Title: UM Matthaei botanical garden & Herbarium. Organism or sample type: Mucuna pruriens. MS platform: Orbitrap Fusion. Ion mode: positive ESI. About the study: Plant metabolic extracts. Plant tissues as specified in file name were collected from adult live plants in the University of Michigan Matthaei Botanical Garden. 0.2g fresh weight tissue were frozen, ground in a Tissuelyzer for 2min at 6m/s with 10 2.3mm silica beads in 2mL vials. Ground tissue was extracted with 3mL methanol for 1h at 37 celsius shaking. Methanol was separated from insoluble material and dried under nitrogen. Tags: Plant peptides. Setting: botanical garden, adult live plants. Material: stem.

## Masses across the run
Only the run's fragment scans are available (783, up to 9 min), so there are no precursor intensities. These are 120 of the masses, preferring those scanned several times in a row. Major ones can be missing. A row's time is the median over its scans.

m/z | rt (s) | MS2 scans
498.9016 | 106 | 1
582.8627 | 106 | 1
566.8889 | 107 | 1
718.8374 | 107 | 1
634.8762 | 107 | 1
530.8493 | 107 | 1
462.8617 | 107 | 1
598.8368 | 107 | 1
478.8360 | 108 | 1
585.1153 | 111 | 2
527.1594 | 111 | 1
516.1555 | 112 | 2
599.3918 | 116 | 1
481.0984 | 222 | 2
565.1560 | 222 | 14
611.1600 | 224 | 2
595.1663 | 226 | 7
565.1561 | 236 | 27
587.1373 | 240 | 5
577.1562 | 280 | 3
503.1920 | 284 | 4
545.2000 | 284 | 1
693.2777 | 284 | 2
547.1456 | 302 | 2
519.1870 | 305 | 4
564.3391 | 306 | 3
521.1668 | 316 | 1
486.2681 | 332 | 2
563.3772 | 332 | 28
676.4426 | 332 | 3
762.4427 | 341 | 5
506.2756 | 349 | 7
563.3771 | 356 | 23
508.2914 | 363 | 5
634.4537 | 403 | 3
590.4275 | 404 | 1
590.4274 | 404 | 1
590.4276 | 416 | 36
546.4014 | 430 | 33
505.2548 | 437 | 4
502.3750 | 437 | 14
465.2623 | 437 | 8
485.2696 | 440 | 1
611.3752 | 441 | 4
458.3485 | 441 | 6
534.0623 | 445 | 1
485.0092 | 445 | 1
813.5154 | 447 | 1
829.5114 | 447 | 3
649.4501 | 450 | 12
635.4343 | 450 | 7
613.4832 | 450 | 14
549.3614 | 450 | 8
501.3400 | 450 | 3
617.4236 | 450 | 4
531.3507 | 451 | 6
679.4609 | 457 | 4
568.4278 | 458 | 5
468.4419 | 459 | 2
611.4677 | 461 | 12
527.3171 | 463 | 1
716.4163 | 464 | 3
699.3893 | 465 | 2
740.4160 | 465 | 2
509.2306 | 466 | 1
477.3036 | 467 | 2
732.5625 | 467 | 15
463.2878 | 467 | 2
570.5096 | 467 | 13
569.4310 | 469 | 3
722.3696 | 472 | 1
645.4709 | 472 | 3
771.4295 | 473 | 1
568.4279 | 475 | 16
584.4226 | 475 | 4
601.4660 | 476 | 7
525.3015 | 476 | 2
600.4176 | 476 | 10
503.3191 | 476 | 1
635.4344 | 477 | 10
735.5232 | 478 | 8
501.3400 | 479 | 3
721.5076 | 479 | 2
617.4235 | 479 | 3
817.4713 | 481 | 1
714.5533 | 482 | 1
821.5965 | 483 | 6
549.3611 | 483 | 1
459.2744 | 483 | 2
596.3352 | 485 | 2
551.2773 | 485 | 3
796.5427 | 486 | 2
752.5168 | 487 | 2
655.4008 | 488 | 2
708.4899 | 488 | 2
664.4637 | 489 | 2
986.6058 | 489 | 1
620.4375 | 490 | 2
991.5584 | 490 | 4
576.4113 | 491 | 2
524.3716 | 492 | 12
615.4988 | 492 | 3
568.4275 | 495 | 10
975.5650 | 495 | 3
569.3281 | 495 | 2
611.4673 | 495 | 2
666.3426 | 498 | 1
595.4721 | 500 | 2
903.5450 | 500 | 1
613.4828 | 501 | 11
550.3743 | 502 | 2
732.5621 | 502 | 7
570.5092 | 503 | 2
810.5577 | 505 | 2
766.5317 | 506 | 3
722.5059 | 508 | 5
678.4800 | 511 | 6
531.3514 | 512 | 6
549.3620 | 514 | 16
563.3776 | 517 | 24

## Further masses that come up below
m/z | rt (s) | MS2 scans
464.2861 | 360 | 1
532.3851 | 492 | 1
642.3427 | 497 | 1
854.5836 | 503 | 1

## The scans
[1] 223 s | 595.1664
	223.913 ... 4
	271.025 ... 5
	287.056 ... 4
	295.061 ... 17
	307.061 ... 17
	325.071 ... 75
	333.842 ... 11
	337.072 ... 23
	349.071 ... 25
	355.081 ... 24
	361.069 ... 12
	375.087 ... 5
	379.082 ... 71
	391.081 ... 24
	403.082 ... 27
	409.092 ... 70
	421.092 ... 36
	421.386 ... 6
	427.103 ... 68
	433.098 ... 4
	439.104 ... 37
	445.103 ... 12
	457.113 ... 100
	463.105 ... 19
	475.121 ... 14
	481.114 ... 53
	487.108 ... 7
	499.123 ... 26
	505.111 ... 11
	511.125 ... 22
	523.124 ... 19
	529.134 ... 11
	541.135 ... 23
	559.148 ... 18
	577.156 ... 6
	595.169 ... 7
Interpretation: [M+H]+, C27H30O15, O=c1cc(-c2ccc(O)cc2)oc2c(C3OC(CO)C(O)C(O)C3O)c(O)c(C3OC(CO)C(O)C(O)C3O)c(O)c12, Vicenin 2 [level 2].
Fragment ions: 595.169 = precursor; 559.148 = C27H27O13+ (loss of 2 H2O); 541.135 = C27H25O12+ (loss of 3 H2O); 523.124 = C27H23O11+; 511.125 = C26H23O11+; 505.111 = C27H21O10+; 499.123 = C25H23O11+; 487.108 = C20H23O14+; 481.114 = C25H21O10+; 463.105 = C25H19O9+; 457.113 = C23H21O10+; 427.103 = C22H19O9+; 355.081 = C19H15O7+; 337.072 = C19H13O6+; 325.071 = C18H13O6+; 307.061 = C18H11O5+; 295.061 = C17H11O5+; 287.056 = C15H11O6+

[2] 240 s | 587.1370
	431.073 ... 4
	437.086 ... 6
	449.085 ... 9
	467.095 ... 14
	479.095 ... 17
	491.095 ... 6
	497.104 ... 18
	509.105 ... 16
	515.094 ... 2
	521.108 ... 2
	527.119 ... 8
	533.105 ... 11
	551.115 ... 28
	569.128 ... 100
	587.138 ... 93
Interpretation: [M+Na]+ of C26H28O14. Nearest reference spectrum Schaftoside, OC1C(O)COC(c2c(O)c(C3OC(CO)C(O)C(O)C3O)c(O)c3c(=O)cc(-c4ccc(O)cc4)oc23)C1O; the fit is partial, so an isomer is as likely. The spectrum does not separate it from Isoschaftoside (O=c1cc(-c2ccc(O)cc2)oc2c(C3OC(CO)C(O)C(O)C3O)c(O)c(C3OCC(O)C(O)C3O)c(O)c12).
Fragment ions: 587.138 = precursor; 569.128 = C26H26NaO13+ (loss of H2O); 509.105 = C24H22NaO11+ (loss of C2H6O3); 497.104 = C23H22NaO11+ (loss of C3H6O3); 479.095 = C23H20NaO10+; 467.095 = C22H20NaO10+

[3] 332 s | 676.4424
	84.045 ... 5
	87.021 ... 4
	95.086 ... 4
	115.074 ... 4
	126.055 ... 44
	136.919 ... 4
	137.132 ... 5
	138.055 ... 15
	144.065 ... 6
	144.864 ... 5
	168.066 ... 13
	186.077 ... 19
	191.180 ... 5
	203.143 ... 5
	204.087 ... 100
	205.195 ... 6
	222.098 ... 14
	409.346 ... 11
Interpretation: C38H61NO9, seen as [M+H]+. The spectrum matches 3-[(2-Acetamido-2-deoxyhexopyranosyl)oxy]-16-hydroxyolean-12-en-28-oic acid, CC(O)=NC1C(OC2CCC3(C)C(CCC4(C)C3CC=C3C5CC(C)(C)CCC5(C(=O)O)C(O)CC34C)C2(C)C)OC(CO)C(O)C1O (MSI level 2).
Fragment ions: 409.346 = C29H45O+; 222.098 = C8H16NO6+ (*OC1OC(CO)C(O)C(O)C1N=C(C)O); 205.195 = C15H25+; 204.087 = C8H14NO5+ (*C1OC(CO)C(O)C(O)C1N=C(C)O); 191.180 = C14H23+; 186.077 = C8H12NO4+; 168.066 = C8H10NO3+; 144.065 = C6H10NO3+; 138.055 = C7H8NO2+; 126.055 = C6H8NO2+

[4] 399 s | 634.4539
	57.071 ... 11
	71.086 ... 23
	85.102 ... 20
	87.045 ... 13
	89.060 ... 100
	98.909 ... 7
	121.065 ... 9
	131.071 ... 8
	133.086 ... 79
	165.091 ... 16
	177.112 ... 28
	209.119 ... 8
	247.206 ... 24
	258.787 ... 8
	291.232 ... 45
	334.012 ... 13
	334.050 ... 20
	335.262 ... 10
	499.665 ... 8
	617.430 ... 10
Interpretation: [M+NH4]+ of Nonoxynol-9 (C33H60O10); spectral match. CCCCCCCCCc1ccc(OCCOCCOCCOCCOCCOCCOCCOCCOCCO)cc1.
Fragment ions: 335.262 = C24H33N+•; 291.232 = C19H31O2+ (*CCOCCOc1ccc(CCCCCCCCC)cc1); 247.206 = C17H27O+ (*CCOc1ccc(CCCCCCCCC)cc1); 177.112 = C8H17O4+ (*CCOCCOCCOCCO); 165.091 = C10H13O2+; 133.086 = C6H13O3+ (*CCOCCOCCO); 131.071 = C6H11O3+; 121.065 = C8H9O+; 89.060 = C4H9O2+ (*CCOCCO); 87.045 = C4H7O2+; 85.102 = C6H13+ (*CCCCCC); 71.086 = C5H11+ (*CCCCC); 57.071 = C4H9+ (*CCCC)

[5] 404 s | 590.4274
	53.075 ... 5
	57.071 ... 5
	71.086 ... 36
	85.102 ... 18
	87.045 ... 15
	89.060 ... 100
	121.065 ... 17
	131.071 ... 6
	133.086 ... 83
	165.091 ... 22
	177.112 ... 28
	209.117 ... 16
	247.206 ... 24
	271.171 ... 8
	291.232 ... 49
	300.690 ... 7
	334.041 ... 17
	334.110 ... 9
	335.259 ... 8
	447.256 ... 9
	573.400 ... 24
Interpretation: Tentatively CCCCCCCCCc1ccc(OCCOCCOCCOCCOCCOCCOCCOCCO)cc1 or a related isomer (C31H56O9, [M+NH4]+).
Structure candidates for C31H56O9 [M+NH4]+, most likely first: CCCCCCCCCc1ccc(OCCOCCOCCOCCOCCOCCOCCOCCO)cc1 (42%); CCCCCCC(C)(C)c1ccc(OCCOCCOCCOCCOCCOCCOCCOCCO)cc1 (7%); CCC(C)CCC(CC)c1ccc(OCCOCCOCCOCCOCCOCCOCCOCCO)cc1 (3%); other (48%)
Fragment ions: 573.400 = C31H57O9+ (loss of NH3); 291.232 = C19H31O2+; 271.171 = C18H23O2+; 247.206 = C17H27O+; 209.117 = C12H17O3+; 165.091 = C10H13O2+; 131.071 = C6H11O3+; 121.065 = C8H9O+; 87.045 = C4H7O2+; 85.102 = C6H13+; 71.086 = C5H11+; 57.071 = C4H9+

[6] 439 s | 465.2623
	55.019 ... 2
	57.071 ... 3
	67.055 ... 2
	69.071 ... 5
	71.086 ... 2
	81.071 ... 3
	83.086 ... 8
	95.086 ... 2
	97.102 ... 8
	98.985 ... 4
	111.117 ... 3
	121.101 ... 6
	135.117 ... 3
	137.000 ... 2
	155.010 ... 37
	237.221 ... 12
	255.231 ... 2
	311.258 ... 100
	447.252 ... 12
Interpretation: A weak lead: LPG 16:1, C22H43O9P, [M+H-H2O]+.
Fragment ions: 447.252 = C22H40O7P+ (loss of H2O); 311.258 = C19H35O3+; 237.221 = C16H29O+; 155.010 = C3H8O5P+; 121.101 = C9H13+; 98.985 = H4O4P+; 97.102 = C7H13+; 83.086 = C6H11+; 69.071 = C5H9+

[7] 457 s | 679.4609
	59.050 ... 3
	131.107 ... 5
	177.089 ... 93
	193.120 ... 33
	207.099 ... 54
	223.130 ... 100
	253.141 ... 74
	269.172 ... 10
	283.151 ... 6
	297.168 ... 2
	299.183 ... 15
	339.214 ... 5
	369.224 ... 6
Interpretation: Likely PPG (11), CC(O)COC(C)COC(C)COC(C)COC(C)COC(C)COC(C)COC(C)COC(C)COC(C)COC(C)CO (C33H68O12, [M+Na]+). Another ion of the same compound would help confirm this.
Fragment ions: 299.183 = C14H28NaO5+; 269.172 = C13H26NaO4+; 131.107 = C7H15O2+

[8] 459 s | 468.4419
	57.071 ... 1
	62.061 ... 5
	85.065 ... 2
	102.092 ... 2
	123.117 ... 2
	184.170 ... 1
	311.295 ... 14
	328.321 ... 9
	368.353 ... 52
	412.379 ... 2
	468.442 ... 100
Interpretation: Likely CCCCCCCCCCCCCCCCCC(=O)OCCN1C(C)(C)CC(O)CC1(C)C or a close isomer (C29H57NO3, [M+H]+).
Fragment ions: 468.442 = precursor; 368.353 = C23H46NO2+; 328.321 = C20H42NO2+; 311.295 = C20H39O2+; 85.065 = C5H9O+; 62.061 = C2H8NO+

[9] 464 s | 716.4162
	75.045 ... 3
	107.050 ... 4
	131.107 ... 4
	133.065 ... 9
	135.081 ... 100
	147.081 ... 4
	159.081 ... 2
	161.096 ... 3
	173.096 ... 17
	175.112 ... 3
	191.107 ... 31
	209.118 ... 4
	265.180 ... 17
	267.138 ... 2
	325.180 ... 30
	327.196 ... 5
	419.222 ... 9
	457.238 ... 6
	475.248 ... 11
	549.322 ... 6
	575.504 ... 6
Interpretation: Tentatively CCCCOCC(O)COc1ccc(C(C)(C)c2ccc(OCC(O)COc3ccc(C(C)(C)c4ccc(OCC5CO5)cc4)cc3)cc2)cc1 or a related isomer (C43H54O8, [M+NH4]+).
Structure candidates for C43H54O8 [M+NH4]+, most likely first: CCCCOCC(O)COc1ccc(C(C)(C)c2ccc(OCC(O)COc3ccc(C(C)(C)c4ccc(OCC5CO5)cc4)cc3)cc2)cc1 (37%); CC(C)COCC(O)COc1ccc(C(C)(C)c2ccc(OCC(O)COc3ccc(C(C)(C)c4ccc(OCC5CO5)cc4)cc3)cc2)cc1 (15%); other (48%)
Fragment ions: 549.322 = C34H45O6+; 475.248 = C30H35O5+; 457.238 = C30H33O4+; 419.222 = C27H31O4+; 327.196 = C21H27O3+; 325.180 = C21H25O3+; 265.180 = C16H25O3+; 209.118 = C12H17O3+; 191.107 = C12H15O2+; 173.096 = C12H13O+; 147.081 = C10H11O+; 135.081 = C9H11O+; 133.065 = C9H9O+; 131.107 = C7H15O2+; 107.050 = C7H7O+

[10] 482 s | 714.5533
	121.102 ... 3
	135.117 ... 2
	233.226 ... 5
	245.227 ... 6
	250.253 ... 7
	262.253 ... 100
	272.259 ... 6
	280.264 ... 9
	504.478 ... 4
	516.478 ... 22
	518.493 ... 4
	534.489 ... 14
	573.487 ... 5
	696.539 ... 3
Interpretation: A weak lead: HexCer 34:2;O3, C40H75NO9, [M+H]+.
Fragment ions: 573.487 = C37H65O4+; 534.489 = C34H64NO3+; 518.493 = C34H64NO2+; 516.478 = C34H62NO2+; 280.264 = C18H34NO+; 272.259 = C16H34NO2+; 262.253 = C18H32N+; 250.253 = C17H32N+; 245.227 = C18H29+; 233.226 = C17H29+

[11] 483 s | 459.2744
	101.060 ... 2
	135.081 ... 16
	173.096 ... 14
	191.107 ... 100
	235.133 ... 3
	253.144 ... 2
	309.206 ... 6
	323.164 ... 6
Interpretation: Likely CCCCOCCOCC(O)COc1ccc(C(C)(C)c2ccc(OCC3CO3)cc2)cc1 (C27H38O6, [M+H]+).
Structure candidates for C27H38O6 [M+H]+, most likely first: CCCCOCCOCC(O)COc1ccc(C(C)(C)c2ccc(OCC3CO3)cc2)cc1 (71%); other (29%)
Fragment ions: 309.206 = C18H29O4+ (*C(C)(C)c1ccc(OCC(O)COCCOCCCC)cc1); 191.107 = C12H15O2+ (*C(C)(C)c1ccc(OCC2CO2)cc1); 173.096 = C12H13O+; 135.081 = C9H11O+

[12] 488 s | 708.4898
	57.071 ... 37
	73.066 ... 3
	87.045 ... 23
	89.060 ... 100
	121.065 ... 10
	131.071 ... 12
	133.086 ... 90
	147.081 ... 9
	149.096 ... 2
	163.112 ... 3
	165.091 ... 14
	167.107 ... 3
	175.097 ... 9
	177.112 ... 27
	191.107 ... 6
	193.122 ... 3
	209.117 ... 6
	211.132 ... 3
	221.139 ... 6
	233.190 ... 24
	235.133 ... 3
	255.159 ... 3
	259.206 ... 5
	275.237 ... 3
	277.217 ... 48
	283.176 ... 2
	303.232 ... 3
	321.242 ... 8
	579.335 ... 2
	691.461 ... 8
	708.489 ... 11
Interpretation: [M+NH4]+ of C36H66O12; best candidate, uncertain: Octoxynol-11, CC(C)(C)CC(C)(C)c1ccc(OCCOCCOCCOCCOCCOCCOCCOCCOCCOCCOCCO)cc1.
Structure candidates for C36H66O12 [M+NH4]+, most likely first: Octoxynol-11, CC(C)(C)CC(C)(C)c1ccc(OCCOCCOCCOCCOCCOCCOCCOCCOCCOCCOCCO)cc1 (65%); CCCCCCCCc1ccc(OCCOCCOCCOCCOCCOCCOCCOCCOCCOCCOCCO)cc1 (3%); other (32%)
Fragment ions: 708.489 = precursor; 691.461 = C36H67O12+ (loss of NH3); 321.242 = C20H33O3+; 277.217 = C18H29O2+; 259.206 = C18H27O+; 233.190 = C16H25O+; 221.139 = C10H21O5+; 209.117 = C12H17O3+; 191.107 = C12H15O2+; 177.112 = C8H17O4+; 175.097 = C8H15O4+; 165.091 = C10H13O2+; 147.081 = C10H11O+; 133.086 = C6H13O3+; 131.071 = C6H11O3+; 121.065 = C8H9O+; 89.060 = C4H9O2+; 87.045 = C4H7O2+; 57.071 = C4H9+

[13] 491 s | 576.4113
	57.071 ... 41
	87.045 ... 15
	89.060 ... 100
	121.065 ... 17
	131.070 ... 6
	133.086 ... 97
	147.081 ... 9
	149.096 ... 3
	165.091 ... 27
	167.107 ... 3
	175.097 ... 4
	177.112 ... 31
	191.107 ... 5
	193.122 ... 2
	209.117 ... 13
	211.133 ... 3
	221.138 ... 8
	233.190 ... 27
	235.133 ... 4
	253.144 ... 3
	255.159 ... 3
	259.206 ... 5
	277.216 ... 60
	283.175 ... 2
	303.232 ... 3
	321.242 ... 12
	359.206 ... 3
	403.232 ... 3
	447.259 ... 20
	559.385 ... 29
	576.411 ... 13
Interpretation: [M+NH4]+ of C30H54O9; best candidate, uncertain: Anapoe-X-114, CC(C)(C)CC(C)(C)c1ccc(OCCOCCOCCOCCOCCOCCOCCOCCO)cc1.
Structure candidates for C30H54O9 [M+NH4]+, most likely first: Anapoe-X-114, CC(C)(C)CC(C)(C)c1ccc(OCCOCCOCCOCCOCCOCCOCCOCCO)cc1 (54%); CCCCCCCCc1ccc(OCCOCCOCCOCCOCCOCCOCCOCCO)cc1 (11%); other (35%)
Fragment ions: 576.411 = precursor; 559.385 = C30H55O9+ (loss of NH3); 447.259 = C22H39O9+; 277.216 = C18H29O2+; 259.206 = C18H27O+; 235.133 = C14H19O3+; 233.190 = C16H25O+; 221.138 = C10H21O5+; 209.117 = C12H17O3+; 191.107 = C12H15O2+; 177.112 = C8H17O4+; 175.097 = C8H15O4+; 165.091 = C10H13O2+; 147.081 = C10H11O+; 133.086 = C6H13O3+; 131.070 = C6H11O3+; 121.065 = C8H9O+; 89.060 = C4H9O2+; 87.045 = C4H7O2+; 57.071 = C4H9+

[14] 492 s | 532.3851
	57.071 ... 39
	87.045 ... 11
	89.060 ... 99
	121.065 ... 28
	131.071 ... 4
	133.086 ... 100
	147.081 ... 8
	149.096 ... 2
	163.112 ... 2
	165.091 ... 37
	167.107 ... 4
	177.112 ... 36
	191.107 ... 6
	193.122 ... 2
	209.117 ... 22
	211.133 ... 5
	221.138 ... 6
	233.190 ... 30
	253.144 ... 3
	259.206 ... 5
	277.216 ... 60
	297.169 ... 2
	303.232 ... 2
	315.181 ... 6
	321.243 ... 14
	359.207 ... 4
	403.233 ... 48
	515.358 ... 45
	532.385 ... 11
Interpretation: Likely CC(C)(C)CC(C)(C)c1ccc(OCCOCCOCCOCCOCCOCCOCCO)cc1 (C28H50O8, [M+NH4]+).
Structure candidates for C28H50O8 [M+NH4]+, most likely first: CC(C)(C)CC(C)(C)c1ccc(OCCOCCOCCOCCOCCOCCOCCO)cc1 (79%); other (21%)
Fragment ions: 532.385 = precursor; 515.358 = C28H51O8+ (loss of NH3); 403.233 = C20H35O8+ (*c1ccc(OCCOCCOCCOCCOCCOCCOCCO)cc1); 359.207 = C18H31O7+; 315.181 = C16H27O6+; 277.216 = C18H29O2+ (*CCOCCOc1ccc(C(C)(C)CC(C)(C)C)cc1); 259.206 = C18H27O+; 233.190 = C16H25O+ (*CCOc1ccc(C(C)(C)CC(C)(C)C)cc1); 211.133 = C12H19O3+; 209.117 = C12H17O3+; 191.107 = C12H15O2+; 165.091 = C10H13O2+; 147.081 = C10H11O+; 131.071 = C6H11O3+; 121.065 = C8H9O+; 87.045 = C4H7O2+; 57.071 = C4H9+ (*C(C)(C)C)

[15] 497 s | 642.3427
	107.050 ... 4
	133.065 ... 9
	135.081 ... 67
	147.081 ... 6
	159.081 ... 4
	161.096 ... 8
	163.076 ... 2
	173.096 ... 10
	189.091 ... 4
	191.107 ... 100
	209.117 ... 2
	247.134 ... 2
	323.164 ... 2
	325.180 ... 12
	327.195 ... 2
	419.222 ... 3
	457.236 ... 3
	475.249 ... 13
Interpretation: Likely CC(C)(c1ccc(OCC(O)COc2ccc(C(C)(C)c3ccc(OCC4CO4)cc3)cc2)cc1)c1ccc(OCC2CO2)cc1 (C39H44O7, [M+NH4]+).
Structure candidates for C39H44O7 [M+NH4]+, most likely first: CC(C)(c1ccc(OCC(O)COc2ccc(C(C)(C)c3ccc(OCC4CO4)cc3)cc2)cc1)c1ccc(OCC2CO2)cc1 (70%); other (30%)
Fragment ions: 475.249 = C30H35O5+; 325.180 = C21H25O3+; 191.107 = C12H15O2+ (*C(C)(C)c1ccc(OCC2CO2)cc1); 173.096 = C12H13O+; 161.096 = C11H13O+; 147.081 = C10H11O+; 135.081 = C9H11O+; 133.065 = C9H9O+

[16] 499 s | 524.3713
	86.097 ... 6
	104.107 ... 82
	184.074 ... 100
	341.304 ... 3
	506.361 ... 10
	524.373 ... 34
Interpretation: Lipid: LPC 18:0 (C26H54NO7P, [M+H]+).
Fragment ions: 524.373 = precursor; 506.361 = C26H53NO6P+ (loss of H2O); 184.074 = C5H15NO4P+; 104.107 = C5H14NO+; 86.097 = C5H12N+

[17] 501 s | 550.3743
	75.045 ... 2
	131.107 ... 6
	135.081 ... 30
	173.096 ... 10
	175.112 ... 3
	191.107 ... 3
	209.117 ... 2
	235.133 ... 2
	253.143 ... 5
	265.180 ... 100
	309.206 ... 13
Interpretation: [M+NH4]+ of C31H48O7; best candidate, uncertain: CCCCOCCOCC(O)COc1ccc(C(C)(C)c2ccc(OCC(O)COCCCC)cc2)cc1.
Structure candidates for C31H48O7 [M+NH4]+, most likely first: CCCCOCCOCC(O)COc1ccc(C(C)(C)c2ccc(OCC(O)COCCCC)cc2)cc1 (65%); CC(C)COCCOCC(O)COc1ccc(C(C)(C)c2ccc(OCC(O)COCC(C)C)cc2)cc1 (in silico) (3%); other (32%)
Fragment ions: 309.206 = C18H29O4+; 265.180 = C16H25O3+; 253.143 = C14H21O4+; 173.096 = C12H13O+; 135.081 = C9H11O+; 131.107 = C7H15O2+

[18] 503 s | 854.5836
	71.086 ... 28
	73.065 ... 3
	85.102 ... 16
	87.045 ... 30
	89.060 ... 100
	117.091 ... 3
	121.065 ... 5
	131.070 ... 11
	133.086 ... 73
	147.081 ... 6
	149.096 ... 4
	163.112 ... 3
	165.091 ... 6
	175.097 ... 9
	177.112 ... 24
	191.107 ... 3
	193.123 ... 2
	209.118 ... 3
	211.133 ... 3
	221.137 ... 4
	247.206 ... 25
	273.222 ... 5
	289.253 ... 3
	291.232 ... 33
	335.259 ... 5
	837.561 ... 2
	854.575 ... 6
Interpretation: Tentatively CCCCCCCCCc1ccc(OCCOCCOCCOCCOCCOCCOCCOCCOCCOCCOCCOCCOCCOCCO)cc1 or a related isomer (C43H80O15, [M+NH4]+).
Structure candidates for C43H80O15 [M+NH4]+, most likely first: CCCCCCCCCc1ccc(OCCOCCOCCOCCOCCOCCOCCOCCOCCOCCOCCOCCOCCOCCO)cc1 (33%); CCC(C)CCC(CC)c1ccc(OCCOCCOCCOCCOCCOCCOCCOCCOCCOCCOCCOCCOCCOCCO)cc1 (6%); CCCCCCC(C)(C)c1ccc(OCCOCCOCCOCCOCCOCCOCCOCCOCCOCCOCCOCCOCCOCCO)cc1 (4%); other (57%)
Fragment ions: 854.575 = precursor; 335.259 = C21H35O3+; 291.232 = C19H31O2+; 273.222 = C19H29O+; 247.206 = C17H27O+; 177.112 = C8H17O4+; 175.097 = C8H15O4+; 165.091 = C10H13O2+; 149.096 = C10H13O+; 147.081 = C10H11O+; 133.086 = C6H13O3+; 131.070 = C6H11O3+; 121.065 = C8H9O+; 89.060 = C4H9O2+; 87.045 = C4H7O2+; 85.102 = C6H13+; 71.086 = C5H11+

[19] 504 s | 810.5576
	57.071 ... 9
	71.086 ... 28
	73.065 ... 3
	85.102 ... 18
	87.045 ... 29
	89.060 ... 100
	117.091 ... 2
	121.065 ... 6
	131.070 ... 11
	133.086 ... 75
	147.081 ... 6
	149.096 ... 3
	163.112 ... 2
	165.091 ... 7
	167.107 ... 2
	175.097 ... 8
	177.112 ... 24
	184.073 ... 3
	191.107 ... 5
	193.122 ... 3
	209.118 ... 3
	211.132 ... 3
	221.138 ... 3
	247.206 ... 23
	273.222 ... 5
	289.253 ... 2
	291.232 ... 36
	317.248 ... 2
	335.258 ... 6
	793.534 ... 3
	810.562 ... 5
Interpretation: Tentatively CCCCCCCCCc1ccc(OCCOCCOCCOCCOCCOCCOCCOCCOCCOCCOCCOCCOCCO)cc1 or a related isomer (C41H76O14, [M+NH4]+).
Structure candidates for C41H76O14 [M+NH4]+, most likely first: CCCCCCCCCc1ccc(OCCOCCOCCOCCOCCOCCOCCOCCOCCOCCOCCOCCOCCO)cc1 (23%); CCCCCCC(C)(C)c1ccc(OCCOCCOCCOCCOCCOCCOCCOCCOCCOCCOCCOCCOCCO)cc1 (5%); CCC(C)CCC(CC)c1ccc(OCCOCCOCCOCCOCCOCCOCCOCCOCCOCCOCCOCCOCCO)cc1 (5%); CCCCCC(C)(CC)c1ccc(OCCOCCOCCOCCOCCOCCOCCOCCOCCOCCOCCOCCOCCO)cc1 (3%); other (64%)
Fragment ions: 810.562 = precursor; 335.258 = C21H35O3+; 291.232 = C19H31O2+; 273.222 = C19H29O+; 247.206 = C17H27O+; 191.107 = C12H15O2+; 177.112 = C8H17O4+; 175.097 = C8H15O4+; 165.091 = C10H13O2+; 147.081 = C10H11O+; 133.086 = C6H13O3+; 131.070 = C6H11O3+; 121.065 = C8H9O+; 89.060 = C4H9O2+; 87.045 = C4H7O2+; 85.102 = C6H13+; 71.086 = C5H11+; 57.071 = C4H9+

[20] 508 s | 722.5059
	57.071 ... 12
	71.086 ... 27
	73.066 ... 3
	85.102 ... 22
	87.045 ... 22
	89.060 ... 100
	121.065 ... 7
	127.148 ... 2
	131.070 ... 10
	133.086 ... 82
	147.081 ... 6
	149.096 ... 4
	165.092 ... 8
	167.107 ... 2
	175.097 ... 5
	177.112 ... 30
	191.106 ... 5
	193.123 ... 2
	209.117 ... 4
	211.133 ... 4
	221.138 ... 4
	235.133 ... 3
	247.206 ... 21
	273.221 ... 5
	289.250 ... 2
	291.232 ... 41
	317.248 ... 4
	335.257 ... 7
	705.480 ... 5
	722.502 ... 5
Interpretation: Tentatively CCCCCCCCCc1ccc(OCCOCCOCCOCCOCCOCCOCCOCCOCCOCCOCCO)cc1 or a related isomer (C37H68O12, [M+NH4]+).
Structure candidates for C37H68O12 [M+NH4]+, most likely first: CCCCCCCCCc1ccc(OCCOCCOCCOCCOCCOCCOCCOCCOCCOCCOCCO)cc1 (37%); CCCCCCC(C)(C)c1ccc(OCCOCCOCCOCCOCCOCCOCCOCCOCCOCCOCCO)cc1 (11%); CCC(C)CCC(CC)c1ccc(OCCOCCOCCOCCOCCOCCOCCOCCOCCOCCOCCO)cc1 (6%); other (46%)
Fragment ions: 722.502 = precursor; 705.480 = C37H69O12+ (loss of NH3); 335.257 = C21H35O3+; 317.248 = C21H33O2+; 291.232 = C19H31O2+; 273.221 = C19H29O+; 247.206 = C17H27O+; 209.117 = C12H17O3+; 191.106 = C12H15O2+; 177.112 = C8H17O4+; 175.097 = C8H15O4+; 165.092 = C10H13O2+; 147.081 = C10H11O+; 133.086 = C6H13O3+; 131.070 = C6H11O3+; 121.065 = C8H9O+; 89.060 = C4H9O2+; 87.045 = C4H7O2+; 85.102 = C6H13+; 71.086 = C5H11+; 57.071 = C4H9+

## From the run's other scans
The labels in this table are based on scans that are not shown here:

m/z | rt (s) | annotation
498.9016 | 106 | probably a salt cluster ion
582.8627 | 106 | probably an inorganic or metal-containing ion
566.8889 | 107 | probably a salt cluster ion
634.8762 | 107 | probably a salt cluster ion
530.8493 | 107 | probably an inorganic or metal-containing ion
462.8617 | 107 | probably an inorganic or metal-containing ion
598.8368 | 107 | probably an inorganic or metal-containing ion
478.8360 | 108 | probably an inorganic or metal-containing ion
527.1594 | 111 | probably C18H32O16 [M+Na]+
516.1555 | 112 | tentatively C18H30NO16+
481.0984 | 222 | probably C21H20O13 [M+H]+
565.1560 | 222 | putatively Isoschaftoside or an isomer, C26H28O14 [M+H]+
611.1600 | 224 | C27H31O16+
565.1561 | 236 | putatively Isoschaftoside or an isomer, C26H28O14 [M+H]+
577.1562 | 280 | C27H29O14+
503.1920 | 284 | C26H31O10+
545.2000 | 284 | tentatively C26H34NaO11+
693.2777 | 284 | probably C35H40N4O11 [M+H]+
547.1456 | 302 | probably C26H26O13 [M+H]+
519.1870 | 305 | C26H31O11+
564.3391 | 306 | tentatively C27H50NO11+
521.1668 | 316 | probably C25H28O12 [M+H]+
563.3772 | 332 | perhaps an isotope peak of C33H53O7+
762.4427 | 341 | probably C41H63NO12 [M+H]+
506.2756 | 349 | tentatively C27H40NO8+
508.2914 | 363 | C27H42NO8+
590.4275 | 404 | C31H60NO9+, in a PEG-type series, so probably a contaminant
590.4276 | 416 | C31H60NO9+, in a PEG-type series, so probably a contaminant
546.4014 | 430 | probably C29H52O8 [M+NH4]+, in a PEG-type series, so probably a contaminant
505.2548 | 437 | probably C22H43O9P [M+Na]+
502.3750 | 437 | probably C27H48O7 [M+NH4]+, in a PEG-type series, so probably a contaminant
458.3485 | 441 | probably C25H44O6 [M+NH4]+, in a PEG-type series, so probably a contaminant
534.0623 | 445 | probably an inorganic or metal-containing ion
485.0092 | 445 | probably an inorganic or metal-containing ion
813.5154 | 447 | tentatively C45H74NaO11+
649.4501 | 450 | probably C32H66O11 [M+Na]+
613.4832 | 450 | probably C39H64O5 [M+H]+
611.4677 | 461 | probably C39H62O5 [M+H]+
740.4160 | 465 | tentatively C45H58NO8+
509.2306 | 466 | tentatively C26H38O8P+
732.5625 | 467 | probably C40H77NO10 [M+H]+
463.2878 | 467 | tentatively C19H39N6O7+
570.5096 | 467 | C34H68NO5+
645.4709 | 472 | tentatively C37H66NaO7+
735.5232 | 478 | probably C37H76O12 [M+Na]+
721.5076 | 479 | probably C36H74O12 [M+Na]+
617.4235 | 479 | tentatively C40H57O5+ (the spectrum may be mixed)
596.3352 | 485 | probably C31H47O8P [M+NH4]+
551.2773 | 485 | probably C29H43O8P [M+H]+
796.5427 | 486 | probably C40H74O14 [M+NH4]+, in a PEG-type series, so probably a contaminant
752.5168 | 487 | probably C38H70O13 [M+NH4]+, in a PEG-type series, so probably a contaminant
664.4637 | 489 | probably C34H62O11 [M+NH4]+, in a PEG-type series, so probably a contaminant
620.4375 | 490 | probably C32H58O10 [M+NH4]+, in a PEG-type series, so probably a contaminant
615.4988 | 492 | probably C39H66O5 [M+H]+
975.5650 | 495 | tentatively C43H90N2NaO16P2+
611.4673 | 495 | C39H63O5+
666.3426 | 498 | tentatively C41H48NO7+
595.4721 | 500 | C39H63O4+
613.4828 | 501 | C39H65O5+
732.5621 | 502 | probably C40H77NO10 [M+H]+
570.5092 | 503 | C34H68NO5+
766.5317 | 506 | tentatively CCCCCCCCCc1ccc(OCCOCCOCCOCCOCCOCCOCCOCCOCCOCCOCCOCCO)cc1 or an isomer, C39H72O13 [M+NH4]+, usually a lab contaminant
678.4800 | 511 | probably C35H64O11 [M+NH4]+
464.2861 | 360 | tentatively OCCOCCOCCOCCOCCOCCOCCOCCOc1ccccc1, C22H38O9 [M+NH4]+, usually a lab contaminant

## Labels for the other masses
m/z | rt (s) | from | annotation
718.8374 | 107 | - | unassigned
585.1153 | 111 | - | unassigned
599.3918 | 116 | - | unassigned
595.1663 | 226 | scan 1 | putatively Vicenin 2, C27H30O15 [M+H]+
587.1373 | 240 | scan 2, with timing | tentatively Schaftoside or an isomer, C26H28O14 [M+Na]+, though it may just be [M+Na]+ of the molecule that gives 565.1561 (putatively Isoschaftoside or an isomer)
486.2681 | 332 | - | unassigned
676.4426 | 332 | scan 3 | putatively 3-[(2-Acetamido-2-deoxyhexopyranosyl)oxy]-16-hydroxyolean-12-en-28-oic acid, C38H61NO9 [M+H]+
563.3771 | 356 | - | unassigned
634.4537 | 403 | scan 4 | putatively Nonoxynol-9, C33H60O10 [M+NH4]+, usually a lab contaminant
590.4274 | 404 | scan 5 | tentatively CCCCCCCCCc1ccc(OCCOCCOCCOCCOCCOCCOCCOCCO)cc1 or an isomer, C31H56O9 [M+NH4]+, usually a lab contaminant
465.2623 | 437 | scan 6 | tentatively LPG 16:1, C22H43O9P [M+H-H2O]+
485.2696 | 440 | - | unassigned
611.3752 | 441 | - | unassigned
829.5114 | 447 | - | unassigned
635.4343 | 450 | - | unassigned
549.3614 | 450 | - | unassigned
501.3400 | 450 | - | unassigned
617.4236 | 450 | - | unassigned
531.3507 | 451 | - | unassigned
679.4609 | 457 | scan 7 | likely PPG (11), C33H68O12 [M+Na]+, usually a lab contaminant
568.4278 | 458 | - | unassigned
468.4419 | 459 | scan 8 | likely CCCCCCCCCCCCCCCCCC(=O)OCCN1C(C)(C)CC(O)CC1(C)C or an isomer, C29H57NO3 [M+H]+, usually a lab contaminant
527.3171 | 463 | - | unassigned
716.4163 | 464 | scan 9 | tentatively CCCCOCC(O)COc1ccc(C(C)(C)c2ccc(OCC(O)COc3ccc(C(C)(C)c4ccc(OCC5CO5)cc4)cc3)cc2)cc1 or an isomer, C43H54O8 [M+NH4]+
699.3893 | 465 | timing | probably [M+H]+ of the molecule that gives 716.4163 (C43H54O8)
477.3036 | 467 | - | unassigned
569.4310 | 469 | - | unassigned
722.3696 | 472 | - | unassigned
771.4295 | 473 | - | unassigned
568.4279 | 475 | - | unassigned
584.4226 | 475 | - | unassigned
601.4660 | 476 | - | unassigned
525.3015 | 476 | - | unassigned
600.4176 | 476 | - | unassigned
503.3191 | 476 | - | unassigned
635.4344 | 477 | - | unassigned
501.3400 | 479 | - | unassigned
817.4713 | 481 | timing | probably [M+K]+ of the molecule that gives 796.5427 (C40H74O14), in a PEG-type series, so probably a contaminant
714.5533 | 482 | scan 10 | tentatively HexCer 34:2;O3, C40H75NO9 [M+H]+
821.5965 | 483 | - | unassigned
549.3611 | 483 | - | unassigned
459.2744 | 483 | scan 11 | likely CCCCOCCOCC(O)COc1ccc(C(C)(C)c2ccc(OCC3CO3)cc2)cc1, C27H38O6 [M+H]+, usually a lab contaminant
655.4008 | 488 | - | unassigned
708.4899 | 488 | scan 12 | tentatively Octoxynol-11, C36H66O12 [M+NH4]+, usually a lab contaminant
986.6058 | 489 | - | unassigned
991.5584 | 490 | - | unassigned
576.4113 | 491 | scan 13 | tentatively Anapoe-X-114, C30H54O9 [M+NH4]+, usually a lab contaminant
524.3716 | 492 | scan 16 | LPC 18:0, C26H54NO7P [M+H]+
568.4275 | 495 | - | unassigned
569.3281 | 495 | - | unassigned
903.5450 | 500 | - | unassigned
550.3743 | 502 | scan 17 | tentatively CCCCOCCOCC(O)COc1ccc(C(C)(C)c2ccc(OCC(O)COCCCC)cc2)cc1, C31H48O7 [M+NH4]+, usually a lab contaminant
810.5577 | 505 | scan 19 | tentatively CCCCCCCCCc1ccc(OCCOCCOCCOCCOCCOCCOCCOCCOCCOCCOCCOCCOCCO)cc1 or an isomer, C41H76O14 [M+NH4]+, usually a lab contaminant
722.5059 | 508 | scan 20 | tentatively CCCCCCCCCc1ccc(OCCOCCOCCOCCOCCOCCOCCOCCOCCOCCOCCO)cc1 or an isomer, C37H68O12 [M+NH4]+, usually a lab contaminant
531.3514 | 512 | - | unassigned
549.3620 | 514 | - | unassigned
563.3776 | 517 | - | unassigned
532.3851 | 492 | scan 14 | likely CC(C)(C)CC(C)(C)c1ccc(OCCOCCOCCOCCOCCOCCOCCO)cc1, C28H50O8 [M+NH4]+, usually a lab contaminant
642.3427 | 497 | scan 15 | likely CC(C)(c1ccc(OCC(O)COc2ccc(C(C)(C)c3ccc(OCC4CO4)cc3)cc2)cc1)c1ccc(OCC2CO2)cc1, C39H44O7 [M+NH4]+, usually a lab contaminant
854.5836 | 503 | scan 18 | tentatively CCCCCCCCCc1ccc(OCCOCCOCCOCCOCCOCCOCCOCCOCCOCCOCCOCCOCCOCCO)cc1 or an isomer, C43H80O15 [M+NH4]+, usually a lab contaminant

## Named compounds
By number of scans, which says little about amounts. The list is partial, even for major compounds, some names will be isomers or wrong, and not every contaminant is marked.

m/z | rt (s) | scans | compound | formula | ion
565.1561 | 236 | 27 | putatively Isoschaftoside or an isomer | C26H28O14 | [M+H]+
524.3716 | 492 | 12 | LPC 18:0 | C26H54NO7P | [M+H]+
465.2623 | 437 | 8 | tentatively LPG 16:1 | C22H43O9P | [M+H-H2O]+
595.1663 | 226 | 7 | putatively Vicenin 2 | C27H30O15 | [M+H]+
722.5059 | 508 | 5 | tentatively CCCCCCCCCc1ccc(OCCOCCOCCOCCOCCOCCOCCOCCOCCOCCOCCO)cc1 or an isomer, usually a lab contaminant | C37H68O12 | [M+NH4]+
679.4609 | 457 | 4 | likely PPG (11), usually a lab contaminant | C33H68O12 | [M+Na]+
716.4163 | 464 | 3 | tentatively CCCCOCC(O)COc1ccc(C(C)(C)c2ccc(OCC(O)COc3ccc(C(C)(C)c4ccc(OCC5CO5)cc4)cc3)cc2)cc1 or an isomer | C43H54O8 | [M+NH4]+
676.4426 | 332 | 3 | putatively 3-[(2-Acetamido-2-deoxyhexopyranosyl)oxy]-16-hydroxyolean-12-en-28-oic acid | C38H61NO9 | [M+H]+
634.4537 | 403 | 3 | putatively Nonoxynol-9, usually a lab contaminant | C33H60O10 | [M+NH4]+
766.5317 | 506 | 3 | tentatively CCCCCCCCCc1ccc(OCCOCCOCCOCCOCCOCCOCCOCCOCCOCCOCCOCCO)cc1 or an isomer, usually a lab contaminant | C39H72O13 | [M+NH4]+
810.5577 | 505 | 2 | tentatively CCCCCCCCCc1ccc(OCCOCCOCCOCCOCCOCCOCCOCCOCCOCCOCCOCCOCCO)cc1 or an isomer, usually a lab contaminant | C41H76O14 | [M+NH4]+
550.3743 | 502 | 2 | tentatively CCCCOCCOCC(O)COc1ccc(C(C)(C)c2ccc(OCC(O)COCCCC)cc2)cc1, usually a lab contaminant | C31H48O7 | [M+NH4]+
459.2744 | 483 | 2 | likely CCCCOCCOCC(O)COc1ccc(C(C)(C)c2ccc(OCC3CO3)cc2)cc1, usually a lab contaminant | C27H38O6 | [M+H]+
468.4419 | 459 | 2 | likely CCCCCCCCCCCCCCCCCC(=O)OCCN1C(C)(C)CC(O)CC1(C)C or an isomer, usually a lab contaminant | C29H57NO3 | [M+H]+
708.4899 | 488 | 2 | tentatively Octoxynol-11, usually a lab contaminant | C36H66O12 | [M+NH4]+
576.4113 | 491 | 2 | tentatively Anapoe-X-114, usually a lab contaminant | C30H54O9 | [M+NH4]+
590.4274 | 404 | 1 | tentatively CCCCCCCCCc1ccc(OCCOCCOCCOCCOCCOCCOCCOCCO)cc1 or an isomer, usually a lab contaminant | C31H56O9 | [M+NH4]+
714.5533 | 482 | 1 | tentatively HexCer 34:2;O3 | C40H75NO9 | [M+H]+
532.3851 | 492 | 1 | likely CC(C)(C)CC(C)(C)c1ccc(OCCOCCOCCOCCOCCOCCOCCO)cc1, usually a lab contaminant | C28H50O8 | [M+NH4]+
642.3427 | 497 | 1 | likely CC(C)(c1ccc(OCC(O)COc2ccc(C(C)(C)c3ccc(OCC4CO4)cc3)cc2)cc1)c1ccc(OCC2CO2)cc1, usually a lab contaminant | C39H44O7 | [M+NH4]+
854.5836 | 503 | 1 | tentatively CCCCCCCCCc1ccc(OCCOCCOCCOCCOCCOCCOCCOCCOCCOCCOCCOCCOCCOCCO)cc1 or an isomer, usually a lab contaminant | C43H80O15 | [M+NH4]+
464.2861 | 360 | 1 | tentatively OCCOCCOCCOCCOCCOCCOCCOCCOc1ccccc1, usually a lab contaminant | C22H38O9 | [M+NH4]+